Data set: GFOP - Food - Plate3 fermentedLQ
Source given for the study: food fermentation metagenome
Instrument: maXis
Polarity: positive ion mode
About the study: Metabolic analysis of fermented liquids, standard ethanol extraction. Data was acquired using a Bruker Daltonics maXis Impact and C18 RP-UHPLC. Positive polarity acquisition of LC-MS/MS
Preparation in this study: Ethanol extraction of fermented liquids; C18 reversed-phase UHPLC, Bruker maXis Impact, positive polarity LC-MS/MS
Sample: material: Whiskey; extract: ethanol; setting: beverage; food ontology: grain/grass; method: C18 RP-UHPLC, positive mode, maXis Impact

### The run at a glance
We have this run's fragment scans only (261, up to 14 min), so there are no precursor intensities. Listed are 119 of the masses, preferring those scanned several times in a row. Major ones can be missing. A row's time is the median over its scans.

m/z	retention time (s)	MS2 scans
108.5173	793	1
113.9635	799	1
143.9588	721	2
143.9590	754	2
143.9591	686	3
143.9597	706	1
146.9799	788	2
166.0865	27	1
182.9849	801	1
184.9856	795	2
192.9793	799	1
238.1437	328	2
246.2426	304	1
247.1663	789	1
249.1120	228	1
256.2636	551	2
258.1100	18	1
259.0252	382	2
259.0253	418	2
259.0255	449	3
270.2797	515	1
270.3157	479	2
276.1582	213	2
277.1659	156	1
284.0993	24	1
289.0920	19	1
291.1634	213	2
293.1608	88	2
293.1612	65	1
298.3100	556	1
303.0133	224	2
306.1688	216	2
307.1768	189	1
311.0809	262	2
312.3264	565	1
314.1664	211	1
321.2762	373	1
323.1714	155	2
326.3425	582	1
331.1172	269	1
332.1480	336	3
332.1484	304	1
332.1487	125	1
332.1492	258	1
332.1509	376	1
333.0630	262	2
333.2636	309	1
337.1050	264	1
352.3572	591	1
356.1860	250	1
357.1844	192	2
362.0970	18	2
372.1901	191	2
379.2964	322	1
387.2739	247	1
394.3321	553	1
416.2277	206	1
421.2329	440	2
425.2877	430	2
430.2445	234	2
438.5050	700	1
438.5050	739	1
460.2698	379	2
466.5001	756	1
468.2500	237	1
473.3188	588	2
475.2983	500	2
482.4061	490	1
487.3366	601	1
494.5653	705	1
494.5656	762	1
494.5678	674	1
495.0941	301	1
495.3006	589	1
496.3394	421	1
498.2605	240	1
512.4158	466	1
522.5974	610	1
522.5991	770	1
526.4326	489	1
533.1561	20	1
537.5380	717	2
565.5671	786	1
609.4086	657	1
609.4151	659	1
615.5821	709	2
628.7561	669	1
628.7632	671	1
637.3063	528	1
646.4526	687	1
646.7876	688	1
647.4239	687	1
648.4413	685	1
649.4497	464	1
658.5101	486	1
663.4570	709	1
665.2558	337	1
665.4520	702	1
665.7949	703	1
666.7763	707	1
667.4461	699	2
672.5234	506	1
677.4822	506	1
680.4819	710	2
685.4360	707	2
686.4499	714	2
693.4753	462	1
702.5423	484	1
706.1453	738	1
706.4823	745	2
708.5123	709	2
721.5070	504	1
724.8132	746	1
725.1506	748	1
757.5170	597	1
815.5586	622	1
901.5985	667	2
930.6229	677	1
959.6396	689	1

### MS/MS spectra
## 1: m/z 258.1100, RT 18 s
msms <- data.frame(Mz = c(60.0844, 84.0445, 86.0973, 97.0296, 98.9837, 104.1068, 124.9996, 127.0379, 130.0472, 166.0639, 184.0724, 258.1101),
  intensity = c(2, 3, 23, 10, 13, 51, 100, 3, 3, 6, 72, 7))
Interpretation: C8H20NO6P, seen as [M+H]+. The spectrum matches Glycero-3-phosphocholine, C[N+](C)(C)CCOP(=O)([O-])OCC(O)CO (MSI level 2).
Peak assignments: 86.0973: C5H12N+; 98.9837: H4O4P+; 104.1068: C5H14NO+ choline; 124.9996: C2H6O4P+; 184.0724: C5H15NO4P+ phosphocholine head group; 258.1101: C8H21NO6P+ (precursor)

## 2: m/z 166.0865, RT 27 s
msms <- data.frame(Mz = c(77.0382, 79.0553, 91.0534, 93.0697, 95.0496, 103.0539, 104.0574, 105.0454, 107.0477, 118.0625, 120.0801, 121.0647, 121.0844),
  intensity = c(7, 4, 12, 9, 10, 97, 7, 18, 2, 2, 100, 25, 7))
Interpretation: [M+H]+, C9H11NO2, NC(Cc1ccccc1)C(=O)O, Phenylalanine [level 2].
Peak assignments: 91.0534: C7H7+ benzyl/tropylium; 93.0697: C7H9+ (*Cc1ccccc1); 95.0496: C6H7O+ (loss of C3H5NO); 103.0539: C8H7+ (loss of CH5NO2); 120.0801: C8H10N+ phenylalanine immonium

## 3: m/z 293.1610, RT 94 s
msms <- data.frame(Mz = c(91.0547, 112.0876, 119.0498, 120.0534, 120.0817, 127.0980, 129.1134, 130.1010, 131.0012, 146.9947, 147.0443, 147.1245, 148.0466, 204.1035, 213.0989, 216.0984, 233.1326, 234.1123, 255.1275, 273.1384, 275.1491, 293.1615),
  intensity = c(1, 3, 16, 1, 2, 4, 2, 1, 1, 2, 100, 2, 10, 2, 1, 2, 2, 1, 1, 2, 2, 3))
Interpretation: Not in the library, but it fragments like Coumaroyl agmatine (NC(N)=NCCCCNC(=O)C=Cc1ccc(O)cc1) offset by +15.9949 = +O. Likely C14H20N4O3, observed as [M+H]+. Likely change: an extra oxygen (hydroxylated or oxidized form). The link is tentative.
Peak assignments: 91.0547: C7H7+; 119.0498: C8H7O+; 147.0443: C9H7O2+; 147.1245: C5H15N4O+; 234.1123: C13H16NO3+ (loss of CH5N3); 293.1615: C14H21N4O3+ (precursor)

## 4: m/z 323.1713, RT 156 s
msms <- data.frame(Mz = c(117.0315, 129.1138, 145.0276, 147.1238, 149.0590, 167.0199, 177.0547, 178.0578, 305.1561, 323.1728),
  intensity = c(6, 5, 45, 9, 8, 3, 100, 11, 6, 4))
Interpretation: Likely formula C15H22N4O4 ([M+H]+, ion C15H23N4O4+). Confidence 0.98.
Peak assignments: 129.1138: C5H13N4+; 145.0276: C9H5O2+; 147.1238: C5H15N4O+; 149.0590: C9H9O2+; 177.0547: C10H9O3+; 323.1728: C15H23N4O4+ (precursor)
Possible structures for C15H22N4O4 [M+H]+ (probability): COc1cc(C=CC(=O)NCCC(O)CNC(=N)N)ccc1O (in silico) (11%); COc1cc(C=CC(=O)NCC(O)CCNC(=N)N)ccc1O (in silico) (3%); something else (86%)

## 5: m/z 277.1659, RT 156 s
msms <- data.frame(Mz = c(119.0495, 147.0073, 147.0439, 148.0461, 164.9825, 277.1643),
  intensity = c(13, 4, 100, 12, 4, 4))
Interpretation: Coumaroyl agmatine, NC(N)=NCCCCNC(=O)C=Cc1ccc(O)cc1 or a close isomer (C14H20N4O2, [M+H]+). Confidence 1.00.
Peak assignments: 119.0495: C8H7O+; 147.0439: C9H7O2+; 277.1643: C14H21N4O2+ (precursor)
Possible structures for C14H20N4O2 [M+H]+ (probability): Coumaroyl agmatine, NC(N)=NCCCCNC(=O)C=Cc1ccc(O)cc1 (41%); something else (59%)

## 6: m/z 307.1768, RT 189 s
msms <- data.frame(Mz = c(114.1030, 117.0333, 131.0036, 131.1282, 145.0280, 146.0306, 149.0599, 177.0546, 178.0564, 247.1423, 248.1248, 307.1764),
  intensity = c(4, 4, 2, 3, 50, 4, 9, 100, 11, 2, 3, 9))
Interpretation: Putatively Feruloyl agmatine (C15H22N4O3, [M+H]+): COc1cc(C=CC(=O)NCCCCN=C(N)N)ccc1O. Class: Phenylpropanoids and polyketides / Cinnamic acids and derivatives.
Peak assignments: 114.1030: C5H12N3+ (*CCCCN=C(N)N); 117.0333: C8H5O+; 131.1282: C5H15N4+ (*NCCCCN=C(N)N); 145.0280: C9H5O2+; 149.0599: C9H9O2+ (*C=Cc1ccc(O)c(OC)c1); 177.0546: C10H9O3+ feruloyl acylium; 307.1764: C15H23N4O3+ (precursor)

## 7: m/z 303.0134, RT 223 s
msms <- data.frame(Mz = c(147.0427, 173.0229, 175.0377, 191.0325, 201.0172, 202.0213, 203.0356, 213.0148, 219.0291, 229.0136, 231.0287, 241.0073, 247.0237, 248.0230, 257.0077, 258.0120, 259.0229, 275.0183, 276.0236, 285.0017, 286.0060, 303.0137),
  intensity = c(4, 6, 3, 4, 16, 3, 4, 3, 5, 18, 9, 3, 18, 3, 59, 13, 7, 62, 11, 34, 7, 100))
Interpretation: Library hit: Ellagic acid; C14H6O8; [M+H]+; O=c1oc2c(O)c(O)cc3c(=O)oc4c(O)c(O)cc1c4c23.
Peak assignments: 219.0291: C11H7O5+ (loss of C3O3); 231.0287: C12H7O5+ (loss of C2O3); 247.0237: C12H7O6+ (loss of C2O2); 259.0229: C13H7O6+ (loss of CO2); 275.0183: C13H7O7+ (loss of CO); 303.0137: C14H7O8+ (precursor)

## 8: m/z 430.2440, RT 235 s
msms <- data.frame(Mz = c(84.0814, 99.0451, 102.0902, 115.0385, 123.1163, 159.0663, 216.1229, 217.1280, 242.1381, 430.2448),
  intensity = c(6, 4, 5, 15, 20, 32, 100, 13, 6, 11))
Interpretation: Likely COC(=O)CCC(=O)OCCN1C(C)(C)CC(OC(=O)CCC(=O)OC)CC1(C)C (C21H35NO8, [M+H]+). Confidence 0.78. Likely class: Carboxylic acids and derivatives.
Peak assignments: 84.0814: C5H10N+ tetrahydropyridinium (piperidine type); 102.0902: C5H12NO+; 115.0385: C5H7O3+ (*C(=O)CCC(=O)OC); 123.1163: C9H15+; 216.1229: C10H18NO4+; 242.1381: C12H20NO4+; 430.2448: C21H36NO8+ (precursor)
Possible structures for C21H35NO8 [M+H]+ (probability): COC(=O)CCC(=O)OCCN1C(C)(C)CC(OC(=O)CCC(=O)OC)CC1(C)C (78%); something else (22%)

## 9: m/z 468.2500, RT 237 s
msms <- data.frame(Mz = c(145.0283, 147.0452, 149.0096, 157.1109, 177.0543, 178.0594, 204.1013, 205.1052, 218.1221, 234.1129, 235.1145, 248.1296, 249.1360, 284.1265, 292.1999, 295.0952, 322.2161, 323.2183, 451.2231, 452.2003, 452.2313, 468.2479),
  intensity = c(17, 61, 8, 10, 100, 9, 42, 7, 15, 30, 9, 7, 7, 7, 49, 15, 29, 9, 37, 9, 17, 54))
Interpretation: Tentatively COc1cc(C=CC(=O)NCCCCN(CCCN)C(=O)C=Cc2ccc(O)cc2)ccc1O or a related isomer (C26H33N3O5, [M+H]+). Confidence 0.53. Likely class: Cinnamic acids and derivatives.
Peak assignments: 145.0283: C9H5O2+; 177.0543: C10H9O3+; 204.1013: C12H14NO2+; 234.1129: C13H16NO3+; 284.1265: C17H18NO3+; 295.0952: C18H15O4+; 322.2161: C22H28NO+; 451.2231: C26H31N2O5+ (loss of NH3); 452.2313: C26H32N2O5+•; 468.2479: C26H34N3O5+ (precursor)
Possible structures for C26H33N3O5 [M+H]+ (probability): COc1cc(C=CC(=O)NCCCCN(CCCN)C(=O)C=Cc2ccc(O)cc2)ccc1O (12%); COc1cc(C=CC(=O)NCCCCNCCCNC(=O)C=Cc2ccc(O)cc2)ccc1O (11%); COc1cc(C=CC(=O)N(CCCCN)CCCNC(=O)C=Cc2ccc(O)cc2)ccc1O (10%); COc1cc(C=CC(=O)NCCCNCCCCNC(=O)C=Cc2ccc(O)cc2)ccc1O (5%); something else (62%)

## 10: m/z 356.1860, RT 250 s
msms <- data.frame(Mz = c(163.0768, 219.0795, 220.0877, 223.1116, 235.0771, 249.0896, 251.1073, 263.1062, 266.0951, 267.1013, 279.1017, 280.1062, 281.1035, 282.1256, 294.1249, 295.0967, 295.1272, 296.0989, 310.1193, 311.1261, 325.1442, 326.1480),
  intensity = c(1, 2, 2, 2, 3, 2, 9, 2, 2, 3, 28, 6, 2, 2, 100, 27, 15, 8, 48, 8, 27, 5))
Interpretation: Neutral formula C21H25NO4 ([M+H]+); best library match Glaucine, SMILES COc1cc2c(cc1OC)-c1c(OC)c(OC)cc3c1C(C2)N(C)CC3.
Peak assignments: 251.1073: C17H15O2+; 279.1017: C18H15O3+; 294.1249: C19H18O3+•; 310.1193: C19H18O4+•; 311.1261: C19H19O4+ (loss of C2H7N); 325.1442: C20H21O4+ (loss of CH5N)

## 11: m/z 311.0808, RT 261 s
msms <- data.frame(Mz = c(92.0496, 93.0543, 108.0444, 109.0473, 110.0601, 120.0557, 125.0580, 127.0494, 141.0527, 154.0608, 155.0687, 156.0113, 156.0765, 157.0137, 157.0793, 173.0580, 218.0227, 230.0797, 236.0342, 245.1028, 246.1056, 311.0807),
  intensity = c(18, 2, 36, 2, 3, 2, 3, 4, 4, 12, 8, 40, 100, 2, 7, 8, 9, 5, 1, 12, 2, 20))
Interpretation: Likely Sulfadimethoxine, COc1cc(NS(=O)(=O)c2ccc(N)cc2)nc(OC)n1 (C12H14N4O4S, [M+H]+). Confidence 0.79. Likely class: Benzene and substituted derivatives.
Peak assignments: 92.0496: C6H6N+ (*c1ccc(N)cc1); 108.0444: C6H6NO+; 154.0608: C6H8N3O2+ (*Nc1cc(OC)nc(OC)n1); 156.0113: C6H6NO2S+ (*S(=O)(=O)c1ccc(N)cc1); 156.0765: C6H10N3O2+ (*Nc1cc(OC)nc(OC)n1); 218.0227: C6H8N3O4S+ (*S(=O)(=O)Nc1cc(OC)nc(OC)n1); 245.1028: C12H13N4O2+ (loss of H2O2S); 311.0807: C12H15N4O4S+ (precursor)
Possible structures for C12H14N4O4S [M+H]+ (probability): Sulfadimethoxine, COc1cc(NS(=O)(=O)c2ccc(N)cc2)nc(OC)n1 (79%); sulphamoprine, COc1cc(OC)nc(NS(=O)(=O)c2ccc(N)cc2)n1 (9%); Sulfadoxine, COc1ncnc(NS(=O)(=O)c2ccc(N)cc2)c1OC (5%); something else (7%)

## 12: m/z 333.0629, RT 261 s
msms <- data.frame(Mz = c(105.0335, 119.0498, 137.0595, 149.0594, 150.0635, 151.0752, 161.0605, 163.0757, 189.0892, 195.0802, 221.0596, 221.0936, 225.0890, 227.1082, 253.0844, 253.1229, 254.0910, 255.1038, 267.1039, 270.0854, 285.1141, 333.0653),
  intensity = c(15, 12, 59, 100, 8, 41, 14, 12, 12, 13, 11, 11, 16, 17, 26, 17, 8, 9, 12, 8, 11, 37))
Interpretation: Comes out with scan 11, and together they fit one molecule, C12H14N4O4S, as [M+H]+ there and [M+Na]+ here. Likely Sulfadimethoxine, COc1cc(NS(=O)(=O)c2ccc(N)cc2)nc(OC)n1 (C12H14N4O4S, [M+Na]+). Confidence 0.74. Likely class: Benzene and substituted derivatives. This ion alone may not settle the call.
Peak assignments: 105.0335: C7H5O+; 119.0498: C8H7O+; 137.0595: C8H9O2+; 149.0594: C9H9O2+; 151.0752: C9H11O2+; 161.0605: C10H9O2+; 163.0757: C10H11O2+; 254.0910: C12H13N3NaO2+ (loss of HNO2S); 270.0854: C12H13N3NaO3+ (loss of HNOS); 333.0653: C12H14N4NaO4S+ (precursor)

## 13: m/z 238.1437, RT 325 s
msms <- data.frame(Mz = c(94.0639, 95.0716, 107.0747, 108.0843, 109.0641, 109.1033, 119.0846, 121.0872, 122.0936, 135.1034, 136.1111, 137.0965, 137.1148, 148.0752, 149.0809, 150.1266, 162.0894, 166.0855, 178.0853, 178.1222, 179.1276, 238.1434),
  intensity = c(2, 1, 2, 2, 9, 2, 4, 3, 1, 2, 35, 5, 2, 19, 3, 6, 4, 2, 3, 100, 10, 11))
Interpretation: Likely formula C13H19NO3 ([M+H]+, ion C13H20NO3+). Confidence 0.85.
Peak assignments: 109.0641: C7H9O+; 119.0846: C9H11+; 136.1111: C9H14N+; 137.0965: C9H13O+; 148.0752: C9H10NO+ (loss of C4H10O2); 150.1266: C10H16N+ (loss of C3H4O3); 178.1222: C11H16NO+ (loss of C2H4O2); 238.1434: C13H20NO3+ (precursor)

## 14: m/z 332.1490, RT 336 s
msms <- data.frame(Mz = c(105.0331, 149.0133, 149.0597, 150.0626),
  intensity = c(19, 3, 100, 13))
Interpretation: C18H18O5, seen as [M+NH4]+; assigned to Diethylene glycol dibenzoate, O=C(OCCOCCOC(=O)c1ccccc1)c1ccccc1. Confidence 0.97. Likely class: Benzene and substituted derivatives.
Peak assignments: 105.0331: C7H5O+ benzoyl; 149.0597: C9H9O2+ (*CCOC(=O)c1ccccc1)
Possible structures for C18H18O5 [M+NH4]+ (probability): Diethylene glycol dibenzoate, O=C(OCCOCCOC(=O)c1ccccc1)c1ccccc1 (97%); something else (3%)

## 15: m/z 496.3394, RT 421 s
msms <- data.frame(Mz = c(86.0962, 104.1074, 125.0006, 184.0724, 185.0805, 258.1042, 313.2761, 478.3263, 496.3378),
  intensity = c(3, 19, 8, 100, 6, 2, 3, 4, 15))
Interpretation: Fragments are those of a lysophosphatidylcholine. Mass fits LPC 16:0, C24H50NO7P, as [M+H]+.
Peak assignments: 104.1074: C5H14NO+; 125.0006: C2H6O4P+; 184.0724: C5H15NO4P+; 185.0805: C9H13O4+; 478.3263: C24H49NO6P+ (loss of H2O); 496.3378: C24H51NO7P+ (precursor)

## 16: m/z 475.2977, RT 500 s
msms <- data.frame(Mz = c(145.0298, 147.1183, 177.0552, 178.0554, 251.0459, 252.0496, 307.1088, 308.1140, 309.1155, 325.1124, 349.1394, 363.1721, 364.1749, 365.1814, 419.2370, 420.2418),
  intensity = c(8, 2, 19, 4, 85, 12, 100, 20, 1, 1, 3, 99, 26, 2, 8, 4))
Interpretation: Likely formula C28H43O4P ([M+H]+, ion C28H44O4P+). Confidence 0.90. Likely class: Organic phosphoric acids and derivatives.
Peak assignments: 251.0459: C12H12O4P+; 307.1088: C16H20O4P+; 363.1721: C20H28O4P+

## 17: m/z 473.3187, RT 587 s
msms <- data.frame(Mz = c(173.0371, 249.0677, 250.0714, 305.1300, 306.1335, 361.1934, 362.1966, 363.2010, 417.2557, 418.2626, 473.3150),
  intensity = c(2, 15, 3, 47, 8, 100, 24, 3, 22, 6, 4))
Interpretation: Likely formula C29H45O3P ([M+H]+, ion C29H46O3P+). Confidence 0.94. Likely class: Benzene and substituted derivatives.
Peak assignments: 249.0677: C13H14O3P+; 305.1300: C17H22O3P+; 361.1934: C21H30O3P+; 417.2557: C25H38O3P+ (loss of C4H8); 473.3150: C29H46O3P+ (precursor)
Possible structures for C29H45O3P [M+H]+ (probability): CC(C)(C)c1ccc(OP(C)(=O)Oc2ccc(C(C)(C)C)cc2C(C)(C)C)c(C(C)(C)C)c1 (25%); bis(2,4-ditert-butylphenyl) methyl phosphite, COP(Oc1ccc(C(C)(C)C)cc1C(C)(C)C)Oc1ccc(C(C)(C)C)cc1C(C)(C)C (14%); Cc1cc(C(C)(C)C)c(OP(O)Oc2ccc(C(C)(C)C)cc2C(C)(C)C)c(C(C)(C)C)c1 (11%); something else (50%)

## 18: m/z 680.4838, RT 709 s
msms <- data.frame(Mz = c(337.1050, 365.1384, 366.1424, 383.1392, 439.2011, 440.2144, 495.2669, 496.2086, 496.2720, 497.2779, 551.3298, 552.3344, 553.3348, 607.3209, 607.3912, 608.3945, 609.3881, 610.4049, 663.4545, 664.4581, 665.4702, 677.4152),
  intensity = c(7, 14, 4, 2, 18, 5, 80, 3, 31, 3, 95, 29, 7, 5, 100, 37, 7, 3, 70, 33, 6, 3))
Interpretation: Likely Tris(2,4-di-tert-butylphenyl)phosphate, CC(C)(C)c1ccc(OP(=O)(Oc2ccc(C(C)(C)C)cc2C(C)(C)C)Oc2ccc(C(C)(C)C)cc2C(C)(C)C)c(C(C)(C)C)c1 (C42H63O4P, [M+NH4]+). Confidence 0.80. Likely class: Organic phosphoric acids and derivatives.
Peak assignments: 439.2011: C26H32O4P+; 495.2669: C30H40O4P+; 551.3298: C34H48O4P+; 607.3912: C38H56O4P+ (loss of C4H11N); 663.4545: C42H64O4P+ (loss of NH3)
Possible structures for C42H63O4P [M+NH4]+ (probability): Tris(2,4-di-tert-butylphenyl)phosphate, CC(C)(C)c1ccc(OP(=O)(Oc2ccc(C(C)(C)C)cc2C(C)(C)C)Oc2ccc(C(C)(C)C)cc2C(C)(C)C)c(C(C)(C)C)c1 (80%); something else (20%)

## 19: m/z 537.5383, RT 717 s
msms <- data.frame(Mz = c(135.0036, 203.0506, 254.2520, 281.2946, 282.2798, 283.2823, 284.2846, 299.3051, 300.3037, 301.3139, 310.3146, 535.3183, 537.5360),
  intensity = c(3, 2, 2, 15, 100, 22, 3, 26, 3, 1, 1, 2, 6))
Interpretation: Tentatively N-[2-(hexadecanoylamino)ethyl]hexadecanamide, CCCCCCCCCCCCCCCC(=O)NCCNC(=O)CCCCCCCCCCCCCCC or a related isomer (C34H68N2O2, [M+H]+). Confidence 0.68. Likely class: Fatty Acyls.
Peak assignments: 281.2946: C18H37N2+; 282.2798: C18H36NO+; 299.3051: C18H39N2O+; 537.5360: C34H69N2O2+ (precursor)

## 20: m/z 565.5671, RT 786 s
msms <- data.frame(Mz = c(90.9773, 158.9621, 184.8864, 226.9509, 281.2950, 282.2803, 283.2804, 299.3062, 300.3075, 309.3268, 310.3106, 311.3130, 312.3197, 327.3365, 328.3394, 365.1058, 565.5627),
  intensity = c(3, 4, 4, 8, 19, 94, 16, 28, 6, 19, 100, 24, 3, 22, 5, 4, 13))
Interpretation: Tentatively N-[2-(hexadecanoylamino)ethyl]octadecanamide, CCCCCCCCCCCCCCCCCC(=O)NCCNC(=O)CCCCCCCCCCCCCCC or a related isomer (C36H72N2O2, [M+H]+). Confidence 0.58. Likely class: Fatty Acyls.
Peak assignments: 281.2950: C18H37N2+; 282.2803: C18H36NO+; 299.3062: C18H39N2O+; 309.3268: C20H41N2+; 310.3106: C20H40NO+; 327.3365: C20H43N2O+; 565.5627: C36H73N2O2+ (precursor)

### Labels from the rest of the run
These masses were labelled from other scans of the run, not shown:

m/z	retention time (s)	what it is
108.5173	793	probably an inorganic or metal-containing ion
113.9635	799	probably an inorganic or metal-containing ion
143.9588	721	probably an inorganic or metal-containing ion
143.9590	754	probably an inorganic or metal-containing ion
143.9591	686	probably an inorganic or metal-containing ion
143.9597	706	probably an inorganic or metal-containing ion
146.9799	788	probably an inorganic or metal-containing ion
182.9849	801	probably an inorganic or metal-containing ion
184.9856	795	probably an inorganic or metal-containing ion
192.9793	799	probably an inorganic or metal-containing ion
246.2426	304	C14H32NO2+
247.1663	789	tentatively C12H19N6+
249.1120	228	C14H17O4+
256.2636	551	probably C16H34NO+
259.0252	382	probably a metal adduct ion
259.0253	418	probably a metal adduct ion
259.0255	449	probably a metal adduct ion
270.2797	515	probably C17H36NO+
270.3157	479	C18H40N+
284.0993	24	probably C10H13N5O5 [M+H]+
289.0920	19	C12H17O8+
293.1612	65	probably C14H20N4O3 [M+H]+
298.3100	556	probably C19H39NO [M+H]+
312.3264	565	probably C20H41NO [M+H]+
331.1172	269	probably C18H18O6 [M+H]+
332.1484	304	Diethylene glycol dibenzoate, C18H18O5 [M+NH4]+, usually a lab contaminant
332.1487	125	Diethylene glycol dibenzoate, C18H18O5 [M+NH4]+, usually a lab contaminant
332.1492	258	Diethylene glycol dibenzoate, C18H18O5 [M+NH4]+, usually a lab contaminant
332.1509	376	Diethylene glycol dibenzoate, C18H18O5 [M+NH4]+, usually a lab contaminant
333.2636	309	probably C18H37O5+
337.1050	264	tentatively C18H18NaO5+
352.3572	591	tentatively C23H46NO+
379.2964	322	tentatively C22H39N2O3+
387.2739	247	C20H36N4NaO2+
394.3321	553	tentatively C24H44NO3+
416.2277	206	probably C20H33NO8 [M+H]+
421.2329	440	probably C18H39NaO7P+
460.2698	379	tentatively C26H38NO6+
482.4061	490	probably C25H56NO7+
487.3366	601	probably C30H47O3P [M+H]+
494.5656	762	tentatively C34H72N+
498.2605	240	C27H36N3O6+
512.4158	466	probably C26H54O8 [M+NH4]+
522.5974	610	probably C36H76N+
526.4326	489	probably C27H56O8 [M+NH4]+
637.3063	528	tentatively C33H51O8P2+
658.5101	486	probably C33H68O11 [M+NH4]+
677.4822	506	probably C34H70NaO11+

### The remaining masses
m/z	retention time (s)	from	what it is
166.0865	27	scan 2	putatively Phenylalanine, C9H11NO2 [M+H]+
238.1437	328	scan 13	probably C13H19NO3 [M+H]+
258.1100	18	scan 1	putatively Glycero-3-phosphocholine, C8H20NO6P [M+H]+
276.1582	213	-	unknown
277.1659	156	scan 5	Coumaroyl agmatine or an isomer, C14H20N4O2 [M+H]+
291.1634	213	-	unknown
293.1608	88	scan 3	probably C14H20N4O3 [M+H]+
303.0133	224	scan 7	putatively Ellagic acid, C14H6O8 [M+H]+
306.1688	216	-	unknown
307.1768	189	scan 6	putatively Feruloyl agmatine, C15H22N4O3 [M+H]+
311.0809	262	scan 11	likely Sulfadimethoxine, C12H14N4O4S [M+H]+, often an added standard
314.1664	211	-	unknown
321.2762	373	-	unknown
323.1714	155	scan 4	probably C15H22N4O4 [M+H]+
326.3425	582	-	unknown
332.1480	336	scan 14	Diethylene glycol dibenzoate, C18H18O5 [M+NH4]+, usually a lab contaminant
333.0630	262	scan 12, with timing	probably [M+Na]+ of the molecule that gives 311.0809 (likely Sulfadimethoxine), often an added standard
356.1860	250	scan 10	putatively Glaucine, C21H25NO4 [M+H]+
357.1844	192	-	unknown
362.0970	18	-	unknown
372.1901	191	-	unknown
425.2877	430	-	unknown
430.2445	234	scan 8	likely COC(=O)CCC(=O)OCCN1C(C)(C)CC(OC(=O)CCC(=O)OC)CC1(C)C, C21H35NO8 [M+H]+, usually a lab contaminant
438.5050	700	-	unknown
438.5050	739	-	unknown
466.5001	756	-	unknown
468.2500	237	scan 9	tentatively COc1cc(C=CC(=O)NCCCCN(CCCN)C(=O)C=Cc2ccc(O)cc2)ccc1O or an isomer, C26H33N3O5 [M+H]+
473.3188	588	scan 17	probably C29H45O3P [M+H]+
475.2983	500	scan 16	probably C28H43O4P [M+H]+
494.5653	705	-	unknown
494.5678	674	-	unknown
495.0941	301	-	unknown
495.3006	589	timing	probably [M+Na]+ of the molecule that gives 473.3188 (C29H45O3P)
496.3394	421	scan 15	LPC 16:0, C24H50NO7P [M+H]+
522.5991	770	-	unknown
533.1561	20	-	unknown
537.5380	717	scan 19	tentatively N-[2-(hexadecanoylamino)ethyl]hexadecanamide or an isomer, C34H68N2O2 [M+H]+, usually a lab contaminant
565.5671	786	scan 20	tentatively N-[2-(hexadecanoylamino)ethyl]octadecanamide or an isomer, C36H72N2O2 [M+H]+, usually a lab contaminant
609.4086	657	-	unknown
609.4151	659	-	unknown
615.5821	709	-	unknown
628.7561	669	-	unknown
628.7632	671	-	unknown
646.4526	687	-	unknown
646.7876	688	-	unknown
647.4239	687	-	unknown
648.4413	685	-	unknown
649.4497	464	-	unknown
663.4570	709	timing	probably [M+H]+ of the molecule that gives 680.4819 (likely Tris(2,4-di-tert-butylphenyl)phosphate), usually a lab contaminant
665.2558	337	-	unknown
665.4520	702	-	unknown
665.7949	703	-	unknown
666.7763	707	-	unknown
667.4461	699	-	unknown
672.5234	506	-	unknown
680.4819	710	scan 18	likely Tris(2,4-di-tert-butylphenyl)phosphate, C42H63O4P [M+NH4]+, usually a lab contaminant
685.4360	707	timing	probably [M+Na]+ of the molecule that gives 680.4819 (likely Tris(2,4-di-tert-butylphenyl)phosphate), usually a lab contaminant
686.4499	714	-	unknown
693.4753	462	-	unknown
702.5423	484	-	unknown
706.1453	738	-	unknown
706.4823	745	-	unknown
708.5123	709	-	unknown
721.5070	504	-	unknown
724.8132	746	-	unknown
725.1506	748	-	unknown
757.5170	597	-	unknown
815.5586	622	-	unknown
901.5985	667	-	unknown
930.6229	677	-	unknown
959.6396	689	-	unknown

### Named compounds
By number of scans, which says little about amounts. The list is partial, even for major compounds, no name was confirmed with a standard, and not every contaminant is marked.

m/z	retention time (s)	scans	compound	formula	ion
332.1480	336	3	Diethylene glycol dibenzoate, usually a lab contaminant	C18H18O5	[M+NH4]+
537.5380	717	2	tentatively N-[2-(hexadecanoylamino)ethyl]hexadecanamide or an isomer, usually a lab contaminant	C34H68N2O2	[M+H]+
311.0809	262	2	likely Sulfadimethoxine, often an added standard	C12H14N4O4S	[M+H]+
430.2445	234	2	likely COC(=O)CCC(=O)OCCN1C(C)(C)CC(OC(=O)CCC(=O)OC)CC1(C)C, usually a lab contaminant	C21H35NO8	[M+H]+
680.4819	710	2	likely Tris(2,4-di-tert-butylphenyl)phosphate, usually a lab contaminant	C42H63O4P	[M+NH4]+
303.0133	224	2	putatively Ellagic acid	C14H6O8	[M+H]+
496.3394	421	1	LPC 16:0	C24H50NO7P	[M+H]+
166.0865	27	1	putatively Phenylalanine	C9H11NO2	[M+H]+
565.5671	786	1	tentatively N-[2-(hexadecanoylamino)ethyl]octadecanamide or an isomer, usually a lab contaminant	C36H72N2O2	[M+H]+
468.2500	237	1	tentatively COc1cc(C=CC(=O)NCCCCN(CCCN)C(=O)C=Cc2ccc(O)cc2)ccc1O or an isomer	C26H33N3O5	[M+H]+
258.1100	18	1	putatively Glycero-3-phosphocholine	C8H20NO6P	[M+H]+
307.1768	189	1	putatively Feruloyl agmatine	C15H22N4O3	[M+H]+
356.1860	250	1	putatively Glaucine	C21H25NO4	[M+H]+
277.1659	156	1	Coumaroyl agmatine or an isomer	C14H20N4O2	[M+H]+